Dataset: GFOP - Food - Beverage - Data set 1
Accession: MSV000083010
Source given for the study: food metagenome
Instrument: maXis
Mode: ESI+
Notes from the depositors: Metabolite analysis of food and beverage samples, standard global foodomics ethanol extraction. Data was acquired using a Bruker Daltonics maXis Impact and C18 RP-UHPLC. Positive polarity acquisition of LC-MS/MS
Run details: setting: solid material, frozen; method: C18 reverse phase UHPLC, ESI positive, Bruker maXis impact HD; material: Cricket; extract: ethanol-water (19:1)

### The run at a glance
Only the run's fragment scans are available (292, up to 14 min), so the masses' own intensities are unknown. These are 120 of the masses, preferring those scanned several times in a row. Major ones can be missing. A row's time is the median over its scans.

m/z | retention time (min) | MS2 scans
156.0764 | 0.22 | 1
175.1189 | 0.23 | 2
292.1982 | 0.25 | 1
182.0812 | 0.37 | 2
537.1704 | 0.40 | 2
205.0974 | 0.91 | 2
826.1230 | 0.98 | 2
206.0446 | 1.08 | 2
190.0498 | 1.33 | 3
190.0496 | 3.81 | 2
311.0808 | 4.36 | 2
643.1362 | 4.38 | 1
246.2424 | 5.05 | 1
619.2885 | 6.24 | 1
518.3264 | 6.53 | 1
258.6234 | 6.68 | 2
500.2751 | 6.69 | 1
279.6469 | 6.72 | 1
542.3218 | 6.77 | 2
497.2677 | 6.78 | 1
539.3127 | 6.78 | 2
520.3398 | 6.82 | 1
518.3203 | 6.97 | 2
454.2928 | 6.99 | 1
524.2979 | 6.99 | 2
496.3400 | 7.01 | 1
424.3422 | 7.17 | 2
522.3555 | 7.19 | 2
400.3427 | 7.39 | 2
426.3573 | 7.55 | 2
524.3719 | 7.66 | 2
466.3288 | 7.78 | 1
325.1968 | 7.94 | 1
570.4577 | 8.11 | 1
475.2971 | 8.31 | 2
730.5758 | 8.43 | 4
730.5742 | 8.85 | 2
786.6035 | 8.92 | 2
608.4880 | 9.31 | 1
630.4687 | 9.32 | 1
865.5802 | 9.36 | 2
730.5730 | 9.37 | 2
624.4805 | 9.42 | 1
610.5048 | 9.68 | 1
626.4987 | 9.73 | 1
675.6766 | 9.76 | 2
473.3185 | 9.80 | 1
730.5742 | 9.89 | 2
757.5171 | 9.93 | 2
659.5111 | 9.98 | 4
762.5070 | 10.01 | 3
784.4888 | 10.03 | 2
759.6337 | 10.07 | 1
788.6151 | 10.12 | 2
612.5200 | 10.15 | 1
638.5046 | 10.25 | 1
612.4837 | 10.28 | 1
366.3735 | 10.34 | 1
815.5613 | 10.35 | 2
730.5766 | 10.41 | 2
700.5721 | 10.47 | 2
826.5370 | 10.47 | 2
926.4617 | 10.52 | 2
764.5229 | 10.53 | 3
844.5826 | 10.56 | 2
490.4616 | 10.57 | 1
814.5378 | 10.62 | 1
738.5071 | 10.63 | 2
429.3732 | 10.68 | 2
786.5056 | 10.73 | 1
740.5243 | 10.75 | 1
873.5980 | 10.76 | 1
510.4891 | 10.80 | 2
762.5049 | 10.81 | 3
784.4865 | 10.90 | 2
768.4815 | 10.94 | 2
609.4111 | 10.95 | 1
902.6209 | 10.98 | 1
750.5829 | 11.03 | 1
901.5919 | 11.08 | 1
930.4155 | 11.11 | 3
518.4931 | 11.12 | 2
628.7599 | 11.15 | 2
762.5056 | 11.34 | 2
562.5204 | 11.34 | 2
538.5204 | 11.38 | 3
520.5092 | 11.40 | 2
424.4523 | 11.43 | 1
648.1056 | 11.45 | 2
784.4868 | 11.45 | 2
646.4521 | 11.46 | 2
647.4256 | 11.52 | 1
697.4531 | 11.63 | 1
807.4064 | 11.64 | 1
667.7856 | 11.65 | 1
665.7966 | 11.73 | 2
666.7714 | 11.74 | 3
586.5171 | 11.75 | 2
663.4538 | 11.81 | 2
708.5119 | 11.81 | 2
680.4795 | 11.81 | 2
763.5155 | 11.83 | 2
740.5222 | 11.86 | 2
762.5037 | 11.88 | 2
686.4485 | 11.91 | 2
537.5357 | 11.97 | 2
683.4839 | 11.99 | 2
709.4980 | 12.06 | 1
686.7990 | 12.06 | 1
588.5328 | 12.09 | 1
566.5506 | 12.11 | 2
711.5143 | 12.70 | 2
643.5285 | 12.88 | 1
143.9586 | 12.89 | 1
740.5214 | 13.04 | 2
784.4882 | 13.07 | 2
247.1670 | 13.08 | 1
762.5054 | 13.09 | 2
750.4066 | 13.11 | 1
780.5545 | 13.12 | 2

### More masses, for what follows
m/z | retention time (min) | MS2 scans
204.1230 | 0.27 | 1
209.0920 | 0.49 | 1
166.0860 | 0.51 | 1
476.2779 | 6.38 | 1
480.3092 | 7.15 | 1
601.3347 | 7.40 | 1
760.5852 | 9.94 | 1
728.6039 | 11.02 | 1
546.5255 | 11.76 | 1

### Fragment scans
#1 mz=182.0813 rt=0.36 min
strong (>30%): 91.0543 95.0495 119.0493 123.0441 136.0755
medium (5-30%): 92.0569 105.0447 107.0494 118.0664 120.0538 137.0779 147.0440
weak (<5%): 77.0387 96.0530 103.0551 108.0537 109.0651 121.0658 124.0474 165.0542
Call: [M+H]+ of Tyrosine (C9H11NO3); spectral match. NC(Cc1ccc(O)cc1)C(=O)O. Class: Carboxylic acids and derivatives.
Fragment ions:
m/z 77.0387 C6H5+ phenyl
m/z 91.0543 C7H7+ benzyl/tropylium
m/z 95.0495 C6H7O+ (C3H5NO2 lost)
m/z 103.0551 C8H7+ (CH5NO3 lost)
m/z 107.0494 C7H7O+ hydroxybenzyl
m/z 109.0651 C7H9O+ (C2H3NO2 lost)
m/z 119.0493 C8H7O+ (CH5NO2 lost)
m/z 123.0441 C7H7O2+ (C2H5NO lost)
m/z 136.0755 C8H10NO+ tyrosine immonium
m/z 147.0440 C9H7O2+ (H2O + NH3 lost)
m/z 165.0542 C9H9O3+ (NH3 lost)

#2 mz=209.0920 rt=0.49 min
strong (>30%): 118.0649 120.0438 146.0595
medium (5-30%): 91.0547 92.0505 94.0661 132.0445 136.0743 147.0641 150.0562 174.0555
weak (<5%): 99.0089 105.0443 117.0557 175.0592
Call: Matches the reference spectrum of Kynurenine. Formula C10H12N2O3, ion [M+H]+, structure C(N)(CC(=O)c1ccccc1N)C(=O)O. Compound class: Organic oxygen compounds / Organooxygen compounds.
Fragment ions:
m/z 91.0547 C7H7+
m/z 105.0443 C6H5N2+
m/z 118.0649 C8H8N+ (C2H5NO3 lost)
m/z 120.0438 C7H6NO+ (C3H7NO2 lost)
m/z 132.0445 C8H6NO+ (C2H7NO2 lost)
m/z 146.0595 C9H8NO+ (CH5NO2 lost)
m/z 174.0555 C10H8NO2+ (H2O + NH3 lost)

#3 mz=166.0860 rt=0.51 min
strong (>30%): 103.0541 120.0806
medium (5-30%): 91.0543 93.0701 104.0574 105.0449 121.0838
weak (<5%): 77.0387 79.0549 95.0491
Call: Putatively Phenylalanine (C9H11NO2, [M+H]+): NC(Cc1ccccc1)C(=O)O. (Organic acids and derivatives > Carboxylic acids and derivatives).
Fragment ions:
m/z 79.0549 C6H7+ (C3H5NO2 lost)
m/z 91.0543 C7H7+ benzyl/tropylium
m/z 93.0701 C7H9+ (C2H3NO2 lost)
m/z 95.0491 C6H7O+ (C3H5NO lost)
m/z 103.0541 C8H7+ (CH5NO2 lost)
m/z 120.0806 C8H10N+ phenylalanine immonium

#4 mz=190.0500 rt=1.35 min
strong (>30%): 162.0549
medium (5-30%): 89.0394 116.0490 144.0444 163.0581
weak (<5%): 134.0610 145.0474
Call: C10H7NO3, seen as [M+H]+. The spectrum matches Kynurenic acid, O=C(O)c1cc(=O)c2ccccc2[nH]1 (MSI level 2). Belongs to Organoheterocyclic compounds / Quinolines and derivatives.
Fragment ions:
m/z 89.0394 C7H5+
m/z 116.0490 C8H6N+ (C2H2O3 lost)
m/z 144.0444 C9H6NO+ (CH2O2 lost)
m/z 162.0549 C9H8NO2+ (CO lost)

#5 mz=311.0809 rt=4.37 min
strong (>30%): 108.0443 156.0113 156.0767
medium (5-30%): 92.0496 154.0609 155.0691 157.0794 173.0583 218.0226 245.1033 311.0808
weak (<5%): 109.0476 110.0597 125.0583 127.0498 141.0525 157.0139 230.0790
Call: [M+H]+ of C12H14N4O4S, probably Sulfadimethoxine, COc1cc(NS(=O)(=O)c2ccc(N)cc2)nc(OC)n1. Class: Benzene and substituted derivatives.
Fragment ions:
m/z 92.0496 C6H6N+
m/z 108.0443 C6H6NO+
m/z 154.0609 C6H8N3O2+
m/z 156.0113 C6H6NO2S+
m/z 156.0767 C6H10N3O2+
m/z 218.0226 C6H8N3O4S+ (C6H7N lost)
m/z 245.1033 C12H13N4O2+ (H2O2S lost)
m/z 311.0808 precursor
Candidates for C12H14N4O4S [M+H]+, with the chance of each:
Sulfadimethoxine, COc1cc(NS(=O)(=O)c2ccc(N)cc2)nc(OC)n1 0.79
sulphamoprine, COc1cc(OC)nc(NS(=O)(=O)c2ccc(N)cc2)n1 0.09
Sulfadoxine, COc1ncnc(NS(=O)(=O)c2ccc(N)cc2)c1OC 0.05
not listed 0.07

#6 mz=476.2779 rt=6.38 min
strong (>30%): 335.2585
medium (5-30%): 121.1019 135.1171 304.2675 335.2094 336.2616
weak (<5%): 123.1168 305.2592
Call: Lipid: LPE 18:3 (C23H42NO7P, [M+H]+). The chain is known only by its carbons and double bonds.
Fragment ions:
m/z 121.1019 C9H13+
m/z 123.1168 C9H15+
m/z 135.1171 C10H15+
m/z 335.2585 C21H35O3+

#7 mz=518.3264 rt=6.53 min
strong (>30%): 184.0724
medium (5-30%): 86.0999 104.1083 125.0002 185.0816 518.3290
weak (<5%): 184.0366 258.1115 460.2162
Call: Lipid: LPC 18:3 (C26H48NO7P, [M+H]+).
Fragment ions:
m/z 125.0002 C2H6O4P+
m/z 184.0366 C4H11NO5P+
m/z 184.0724 C5H15NO4P+
m/z 185.0816 C9H13O4+
m/z 258.1115 C15H16NO3+
m/z 518.3290 precursor

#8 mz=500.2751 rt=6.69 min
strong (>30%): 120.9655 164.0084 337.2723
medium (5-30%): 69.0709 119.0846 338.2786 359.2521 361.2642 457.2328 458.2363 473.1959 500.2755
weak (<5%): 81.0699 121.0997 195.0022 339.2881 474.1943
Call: Lipid LPE 18:2 (C23H44NO7P, [M+Na]+); chains and positions are not fixed.
Fragment ions:
m/z 81.0699 C6H9+
m/z 119.0846 C9H11+
m/z 164.0084 C2H8NNaO4P+
m/z 195.0022 C3H9NaO6P+
m/z 457.2328 C21H39NaO7P+ (C2H5N lost)
m/z 500.2755 precursor

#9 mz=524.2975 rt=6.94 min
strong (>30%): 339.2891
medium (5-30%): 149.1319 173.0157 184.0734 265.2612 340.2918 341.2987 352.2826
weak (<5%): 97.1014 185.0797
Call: Tentatively the lipid LPS 18:1 (C24H46NO9P, [M+H]+).
Fragment ions:
m/z 97.1014 C7H13+
m/z 149.1319 C11H17+
m/z 184.0734 C5H15NO4P+
m/z 185.0797 C9H13O4+
m/z 339.2891 C21H39O3+

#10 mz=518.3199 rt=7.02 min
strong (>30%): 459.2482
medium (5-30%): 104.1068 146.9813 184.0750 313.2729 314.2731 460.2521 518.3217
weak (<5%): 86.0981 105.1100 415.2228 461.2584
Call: C24H50NO7P, [M+Na]+: LPC 16:0 or an isomer (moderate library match). Class: lysophosphatidylcholine.
Fragment ions:
m/z 104.1068 C5H14NO+
m/z 146.9813 C2H5NaO4P+
m/z 313.2729 C19H37O3+
m/z 415.2228 C19H37NaO6P+
m/z 459.2482 C21H41NaO7P+ (C3H9N lost)
m/z 518.3217 precursor

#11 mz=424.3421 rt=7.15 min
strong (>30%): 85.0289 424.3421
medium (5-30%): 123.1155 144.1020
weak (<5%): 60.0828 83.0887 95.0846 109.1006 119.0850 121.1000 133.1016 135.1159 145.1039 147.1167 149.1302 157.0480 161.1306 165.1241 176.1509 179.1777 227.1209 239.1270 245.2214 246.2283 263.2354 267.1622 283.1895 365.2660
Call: Fragments are those of a acylcarnitine. Mass fits CAR 18:2, C25H45NO4, as [M+H]+.
Fragment ions:
m/z 85.0289 C4H5O2+
m/z 95.0846 C7H11+
m/z 109.1006 C8H13+
m/z 133.1016 C10H13+
m/z 135.1159 C10H15+
m/z 144.1020 C7H14NO2+
m/z 147.1167 C11H15+
m/z 239.1270 C13H19O4+
m/z 283.1895 C16H27O4+
m/z 424.3421 precursor

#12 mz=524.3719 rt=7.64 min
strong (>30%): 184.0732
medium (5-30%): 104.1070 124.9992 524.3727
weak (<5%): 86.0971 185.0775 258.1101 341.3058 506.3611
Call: Level 3: LPC 18:0 | C26H54NO7P | [M+H]+.
Fragment ions:
m/z 86.0971 C5H12N+
m/z 104.1070 C5H14NO+
m/z 124.9992 C2H6O4P+
m/z 184.0732 C5H15NO4P+
m/z 341.3058 C21H41O3+
m/z 506.3611 C26H53NO6P+ (H2O lost)
m/z 524.3727 precursor

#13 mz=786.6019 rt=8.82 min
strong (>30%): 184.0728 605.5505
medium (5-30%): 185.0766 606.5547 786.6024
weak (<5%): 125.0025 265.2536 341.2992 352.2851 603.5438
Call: [M+H]+ of PC 36:2, C44H84NO8P (rule-based lipid annotation).
Fragment ions:
m/z 184.0728 C5H15NO4P+
m/z 605.5505 C39H73O4+
m/z 786.6024 precursor

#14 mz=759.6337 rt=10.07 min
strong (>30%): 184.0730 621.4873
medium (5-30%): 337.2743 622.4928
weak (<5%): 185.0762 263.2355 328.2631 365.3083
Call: sphingomyelin; SM 38:1;O2; C43H87N2O6P; [M+H]+.
Fragment ions:
m/z 184.0730 C5H15NO4P+
m/z 337.2743 C21H37O3+

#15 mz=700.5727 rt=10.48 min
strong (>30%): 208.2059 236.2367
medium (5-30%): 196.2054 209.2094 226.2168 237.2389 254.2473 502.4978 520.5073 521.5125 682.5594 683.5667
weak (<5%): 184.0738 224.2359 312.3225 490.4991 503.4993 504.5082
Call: Likely the lipid HexCer 34:1;O2 (C40H77NO8, [M+H]+).
Fragment ions:
m/z 196.2054 C13H26N+
m/z 208.2059 C14H26N+
m/z 226.2168 C14H28NO+
m/z 236.2367 C16H30N+
m/z 254.2473 C16H32NO+
m/z 502.4978 C34H64NO+
m/z 520.5073 C34H66NO2+
m/z 682.5594 C40H76NO7+ (H2O lost)

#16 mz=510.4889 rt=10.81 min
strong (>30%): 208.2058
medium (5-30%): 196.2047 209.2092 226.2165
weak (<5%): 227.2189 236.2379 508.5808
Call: Likely the lipid Cer 32:1;O2 (C32H63NO3, [M+H]+).
Fragment ions:
m/z 208.2058 C14H26N+
m/z 226.2165 C14H28NO+

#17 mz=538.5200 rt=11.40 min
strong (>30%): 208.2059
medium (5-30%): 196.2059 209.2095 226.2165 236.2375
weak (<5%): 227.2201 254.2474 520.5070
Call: Tentatively the lipid Cer 34:1;O2 (C34H67NO3, [M+H]+).
Fragment ions:
m/z 196.2059 C13H26N+
m/z 208.2059 C14H26N+
m/z 226.2165 C14H28NO+
m/z 236.2375 C16H30N+

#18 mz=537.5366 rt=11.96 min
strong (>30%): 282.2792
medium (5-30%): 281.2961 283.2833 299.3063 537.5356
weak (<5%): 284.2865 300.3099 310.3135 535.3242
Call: [M+H]+ of C34H68N2O2; a weak lead is N-[2-(hexadecanoylamino)ethyl]hexadecanamide, CCCCCCCCCCCCCCCC(=O)NCCNC(=O)CCCCCCCCCCCCCCC or something close to it. Class: Fatty Acyls.
Fragment ions:
m/z 281.2961 C18H37N2+
m/z 282.2792 C18H36NO+
m/z 299.3063 C18H39N2O+
m/z 537.5356 precursor

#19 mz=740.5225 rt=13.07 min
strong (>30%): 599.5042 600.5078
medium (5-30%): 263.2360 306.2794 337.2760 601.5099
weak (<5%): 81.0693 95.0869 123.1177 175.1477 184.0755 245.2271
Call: PE 36:4, C41H74NO8P, [M+H]+; phosphatidylethanolamine by its class-specific fragments.
Fragment ions:
m/z 263.2360 C18H31O+
m/z 306.2794 C20H36NO+
m/z 599.5042 C39H67O4+

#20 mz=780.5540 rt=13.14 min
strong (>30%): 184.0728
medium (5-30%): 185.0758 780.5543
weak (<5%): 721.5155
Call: phosphatidylcholine; PC 36:5; C44H78NO8P; [M+H]+. Only the total of carbons and double bonds is known.
Fragment ions:
m/z 184.0728 C5H15NO4P+
m/z 780.5543 precursor

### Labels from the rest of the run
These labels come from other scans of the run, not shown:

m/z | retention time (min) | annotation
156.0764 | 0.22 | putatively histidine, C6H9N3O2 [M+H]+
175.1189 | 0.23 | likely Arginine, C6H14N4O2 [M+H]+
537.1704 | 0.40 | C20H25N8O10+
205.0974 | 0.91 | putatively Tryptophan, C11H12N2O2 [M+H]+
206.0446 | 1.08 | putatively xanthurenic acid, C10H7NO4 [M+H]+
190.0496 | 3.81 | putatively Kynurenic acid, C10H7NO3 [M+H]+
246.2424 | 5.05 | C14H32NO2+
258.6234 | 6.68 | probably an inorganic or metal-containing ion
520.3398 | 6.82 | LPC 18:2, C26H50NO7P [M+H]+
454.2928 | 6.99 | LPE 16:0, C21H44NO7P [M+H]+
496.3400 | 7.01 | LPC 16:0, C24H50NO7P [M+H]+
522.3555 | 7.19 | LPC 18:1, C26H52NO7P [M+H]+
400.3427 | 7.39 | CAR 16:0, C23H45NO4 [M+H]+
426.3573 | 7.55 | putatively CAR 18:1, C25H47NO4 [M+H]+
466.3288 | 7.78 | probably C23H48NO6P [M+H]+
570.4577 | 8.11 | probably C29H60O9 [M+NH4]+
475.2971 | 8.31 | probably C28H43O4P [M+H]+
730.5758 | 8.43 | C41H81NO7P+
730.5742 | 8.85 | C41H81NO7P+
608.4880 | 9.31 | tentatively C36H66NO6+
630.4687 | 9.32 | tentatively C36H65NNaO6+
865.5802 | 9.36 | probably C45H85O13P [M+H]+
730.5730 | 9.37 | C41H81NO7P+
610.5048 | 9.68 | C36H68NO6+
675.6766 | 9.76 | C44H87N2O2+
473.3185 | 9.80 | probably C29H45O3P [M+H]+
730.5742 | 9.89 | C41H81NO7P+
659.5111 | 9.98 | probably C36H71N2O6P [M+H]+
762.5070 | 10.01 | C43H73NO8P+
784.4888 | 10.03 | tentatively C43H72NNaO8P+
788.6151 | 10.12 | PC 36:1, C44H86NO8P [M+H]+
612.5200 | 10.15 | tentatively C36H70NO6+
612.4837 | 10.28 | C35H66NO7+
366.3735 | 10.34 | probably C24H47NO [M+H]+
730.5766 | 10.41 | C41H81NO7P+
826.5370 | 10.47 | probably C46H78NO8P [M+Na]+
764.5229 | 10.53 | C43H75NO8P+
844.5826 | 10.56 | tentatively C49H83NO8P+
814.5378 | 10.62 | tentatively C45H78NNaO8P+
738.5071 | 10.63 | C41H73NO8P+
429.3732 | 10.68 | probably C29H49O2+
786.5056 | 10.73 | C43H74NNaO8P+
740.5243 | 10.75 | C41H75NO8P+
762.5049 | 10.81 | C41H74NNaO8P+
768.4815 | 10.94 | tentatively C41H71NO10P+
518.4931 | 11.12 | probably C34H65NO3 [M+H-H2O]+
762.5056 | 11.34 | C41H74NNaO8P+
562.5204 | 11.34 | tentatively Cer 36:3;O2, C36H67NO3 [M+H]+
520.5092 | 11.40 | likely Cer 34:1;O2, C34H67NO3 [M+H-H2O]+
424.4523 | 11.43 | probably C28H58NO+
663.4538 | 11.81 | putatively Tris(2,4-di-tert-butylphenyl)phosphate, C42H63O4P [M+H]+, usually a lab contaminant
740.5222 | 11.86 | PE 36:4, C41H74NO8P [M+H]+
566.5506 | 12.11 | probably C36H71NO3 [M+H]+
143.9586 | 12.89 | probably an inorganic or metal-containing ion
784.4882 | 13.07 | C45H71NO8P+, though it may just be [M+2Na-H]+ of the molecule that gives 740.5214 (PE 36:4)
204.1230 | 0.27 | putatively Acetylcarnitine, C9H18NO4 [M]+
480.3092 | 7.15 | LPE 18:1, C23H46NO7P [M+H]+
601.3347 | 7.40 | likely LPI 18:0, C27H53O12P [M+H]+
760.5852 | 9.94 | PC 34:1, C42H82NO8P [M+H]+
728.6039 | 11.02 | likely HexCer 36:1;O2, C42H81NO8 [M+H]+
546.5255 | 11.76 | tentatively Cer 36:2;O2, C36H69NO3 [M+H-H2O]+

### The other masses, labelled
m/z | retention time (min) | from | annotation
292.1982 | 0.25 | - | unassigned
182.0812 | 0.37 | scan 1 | putatively Tyrosine, C9H11NO3 [M+H]+
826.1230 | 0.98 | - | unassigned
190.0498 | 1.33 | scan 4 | putatively Kynurenic acid, C10H7NO3 [M+H]+
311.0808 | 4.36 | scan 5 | likely Sulfadimethoxine, C12H14N4O4S [M+H]+, often an added standard
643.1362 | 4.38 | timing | probably [2M+Na]+ of the molecule that gives 311.0808 (likely Sulfadimethoxine), often an added standard
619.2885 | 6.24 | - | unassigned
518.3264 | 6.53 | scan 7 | LPC 18:3, C26H48NO7P [M+H]+
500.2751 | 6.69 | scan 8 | LPE 18:2, C23H44NO7P [M+Na]+
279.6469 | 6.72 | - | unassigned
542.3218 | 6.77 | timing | probably [M+Na]+ of the molecule that gives 520.3398 (LPC 18:2)
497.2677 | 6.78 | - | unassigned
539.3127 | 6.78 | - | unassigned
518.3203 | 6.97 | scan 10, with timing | probably [M+Na]+ of the molecule that gives 496.3400 (LPC 16:0)
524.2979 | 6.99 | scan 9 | tentatively LPS 18:1, C24H46NO9P [M+H]+
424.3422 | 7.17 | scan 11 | CAR 18:2, C25H45NO4 [M+H]+
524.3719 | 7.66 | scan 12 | LPC 18:0, C26H54NO7P [M+H]+
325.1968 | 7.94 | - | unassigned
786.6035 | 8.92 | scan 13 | PC 36:2, C44H84NO8P [M+H]+
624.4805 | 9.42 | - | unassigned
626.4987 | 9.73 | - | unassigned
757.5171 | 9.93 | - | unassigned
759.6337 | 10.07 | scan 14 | SM 38:1;O2, C43H87N2O6P [M+H]+
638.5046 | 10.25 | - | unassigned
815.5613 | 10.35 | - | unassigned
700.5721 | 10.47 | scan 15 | likely HexCer 34:1;O2, C40H77NO8 [M+H]+
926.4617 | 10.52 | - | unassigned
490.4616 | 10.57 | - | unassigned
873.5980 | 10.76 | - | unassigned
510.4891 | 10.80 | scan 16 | likely Cer 32:1;O2, C32H63NO3 [M+H]+
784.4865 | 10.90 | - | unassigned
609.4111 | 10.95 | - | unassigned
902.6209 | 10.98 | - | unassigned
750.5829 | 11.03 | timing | probably [M+Na]+ of the molecule that gives 728.6039 (likely HexCer 36:1;O2)
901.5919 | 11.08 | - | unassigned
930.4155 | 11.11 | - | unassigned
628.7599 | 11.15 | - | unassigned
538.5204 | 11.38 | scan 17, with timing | probably [M+H]+ of the molecule that gives 520.5092 (likely Cer 34:1;O2)
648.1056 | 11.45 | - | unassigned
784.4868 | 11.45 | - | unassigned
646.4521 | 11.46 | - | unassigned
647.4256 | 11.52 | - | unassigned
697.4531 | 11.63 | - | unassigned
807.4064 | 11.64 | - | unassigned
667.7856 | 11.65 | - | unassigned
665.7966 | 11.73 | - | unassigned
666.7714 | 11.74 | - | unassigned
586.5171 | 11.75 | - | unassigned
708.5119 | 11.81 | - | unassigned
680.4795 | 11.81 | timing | probably [M+NH4]+ of the molecule that gives 663.4538 (putatively Tris(2,4-di-tert-butylphenyl)phosphate), usually a lab contaminant
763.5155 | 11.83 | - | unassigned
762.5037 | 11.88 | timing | probably [M+Na]+ of the molecule that gives 740.5222 (PE 36:4)
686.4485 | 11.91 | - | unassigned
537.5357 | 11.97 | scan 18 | tentatively N-[2-(hexadecanoylamino)ethyl]hexadecanamide or an isomer, C34H68N2O2 [M+H]+, usually a lab contaminant
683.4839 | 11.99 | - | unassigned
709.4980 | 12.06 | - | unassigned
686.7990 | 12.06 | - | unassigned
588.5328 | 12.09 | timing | probably [M+Na]+ of the molecule that gives 566.5506 (C36H71NO3)
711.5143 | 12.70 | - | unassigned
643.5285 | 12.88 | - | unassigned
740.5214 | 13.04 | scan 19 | PE 36:4, C41H74NO8P [M+H]+
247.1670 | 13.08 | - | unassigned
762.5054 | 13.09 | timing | probably [M+Na]+ of the molecule that gives 740.5214 (PE 36:4)
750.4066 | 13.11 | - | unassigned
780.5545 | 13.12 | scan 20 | PC 36:5, C44H78NO8P [M+H]+
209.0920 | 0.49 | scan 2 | putatively Kynurenine, C10H12N2O3 [M+H]+
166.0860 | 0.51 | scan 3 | putatively Phenylalanine, C9H11NO2 [M+H]+
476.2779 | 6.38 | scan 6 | LPE 18:3, C23H42NO7P [M+H]+

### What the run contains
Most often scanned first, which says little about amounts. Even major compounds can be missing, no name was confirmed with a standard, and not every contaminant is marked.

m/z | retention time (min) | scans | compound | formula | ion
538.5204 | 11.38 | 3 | likely Cer 34:1;O2 | C34H67NO3 | probably [M+H]+
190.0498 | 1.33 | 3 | putatively Kynurenic acid | C10H7NO3 | [M+H]+
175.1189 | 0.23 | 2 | likely Arginine | C6H14N4O2 | [M+H]+
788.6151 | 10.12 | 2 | PC 36:1 | C44H86NO8P | [M+H]+
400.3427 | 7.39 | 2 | CAR 16:0 | C23H45NO4 | [M+H]+
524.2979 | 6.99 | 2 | tentatively LPS 18:1 | C24H46NO9P | [M+H]+
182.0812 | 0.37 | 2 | putatively Tyrosine | C9H11NO3 | [M+H]+
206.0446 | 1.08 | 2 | putatively xanthurenic acid | C10H7NO4 | [M+H]+
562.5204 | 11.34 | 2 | tentatively Cer 36:3;O2 | C36H67NO3 | [M+H]+
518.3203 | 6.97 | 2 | LPC 16:0 | C24H50NO7P | probably [M+Na]+
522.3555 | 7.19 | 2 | LPC 18:1 | C26H52NO7P | [M+H]+
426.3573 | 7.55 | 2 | putatively CAR 18:1 | C25H47NO4 | [M+H]+
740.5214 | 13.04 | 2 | PE 36:4 | C41H74NO8P | [M+H]+
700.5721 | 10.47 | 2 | likely HexCer 34:1;O2 | C40H77NO8 | [M+H]+
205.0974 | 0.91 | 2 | putatively Tryptophan | C11H12N2O2 | [M+H]+
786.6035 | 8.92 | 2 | PC 36:2 | C44H84NO8P | [M+H]+
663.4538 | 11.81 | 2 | putatively Tris(2,4-di-tert-butylphenyl)phosphate, usually a lab contaminant | C42H63O4P | [M+H]+
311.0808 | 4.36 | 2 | likely Sulfadimethoxine, often an added standard | C12H14N4O4S | [M+H]+
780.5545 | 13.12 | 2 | PC 36:5 | C44H78NO8P | [M+H]+
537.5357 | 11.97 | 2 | tentatively N-[2-(hexadecanoylamino)ethyl]hexadecanamide or an isomer, usually a lab contaminant | C34H68N2O2 | [M+H]+
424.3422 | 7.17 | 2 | CAR 18:2 | C25H45NO4 | [M+H]+
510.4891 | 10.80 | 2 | likely Cer 32:1;O2 | C32H63NO3 | [M+H]+
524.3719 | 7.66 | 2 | LPC 18:0 | C26H54NO7P | [M+H]+
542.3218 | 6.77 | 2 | LPC 18:2 | C26H50NO7P | probably [M+Na]+
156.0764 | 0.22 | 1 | putatively histidine | C6H9N3O2 | [M+H]+
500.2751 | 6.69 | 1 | LPE 18:2 | C23H44NO7P | [M+Na]+
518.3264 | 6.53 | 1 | LPC 18:3 | C26H48NO7P | [M+H]+
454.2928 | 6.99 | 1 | LPE 16:0 | C21H44NO7P | [M+H]+
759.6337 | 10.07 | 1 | SM 38:1;O2 | C43H87N2O6P | [M+H]+
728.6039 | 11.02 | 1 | likely HexCer 36:1;O2 | C42H81NO8 | [M+H]+
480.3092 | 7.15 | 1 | LPE 18:1 | C23H46NO7P | [M+H]+
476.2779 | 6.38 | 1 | LPE 18:3 | C23H42NO7P | [M+H]+
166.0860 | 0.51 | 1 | putatively Phenylalanine | C9H11NO2 | [M+H]+
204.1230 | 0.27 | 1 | putatively Acetylcarnitine | C9H18NO4 | [M]+
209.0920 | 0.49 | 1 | putatively Kynurenine | C10H12N2O3 | [M+H]+
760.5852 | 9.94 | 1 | PC 34:1 | C42H82NO8P | [M+H]+
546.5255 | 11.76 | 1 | tentatively Cer 36:2;O2 | C36H69NO3 | [M+H-H2O]+
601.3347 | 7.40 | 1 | likely LPI 18:0 | C27H53O12P | [M+H]+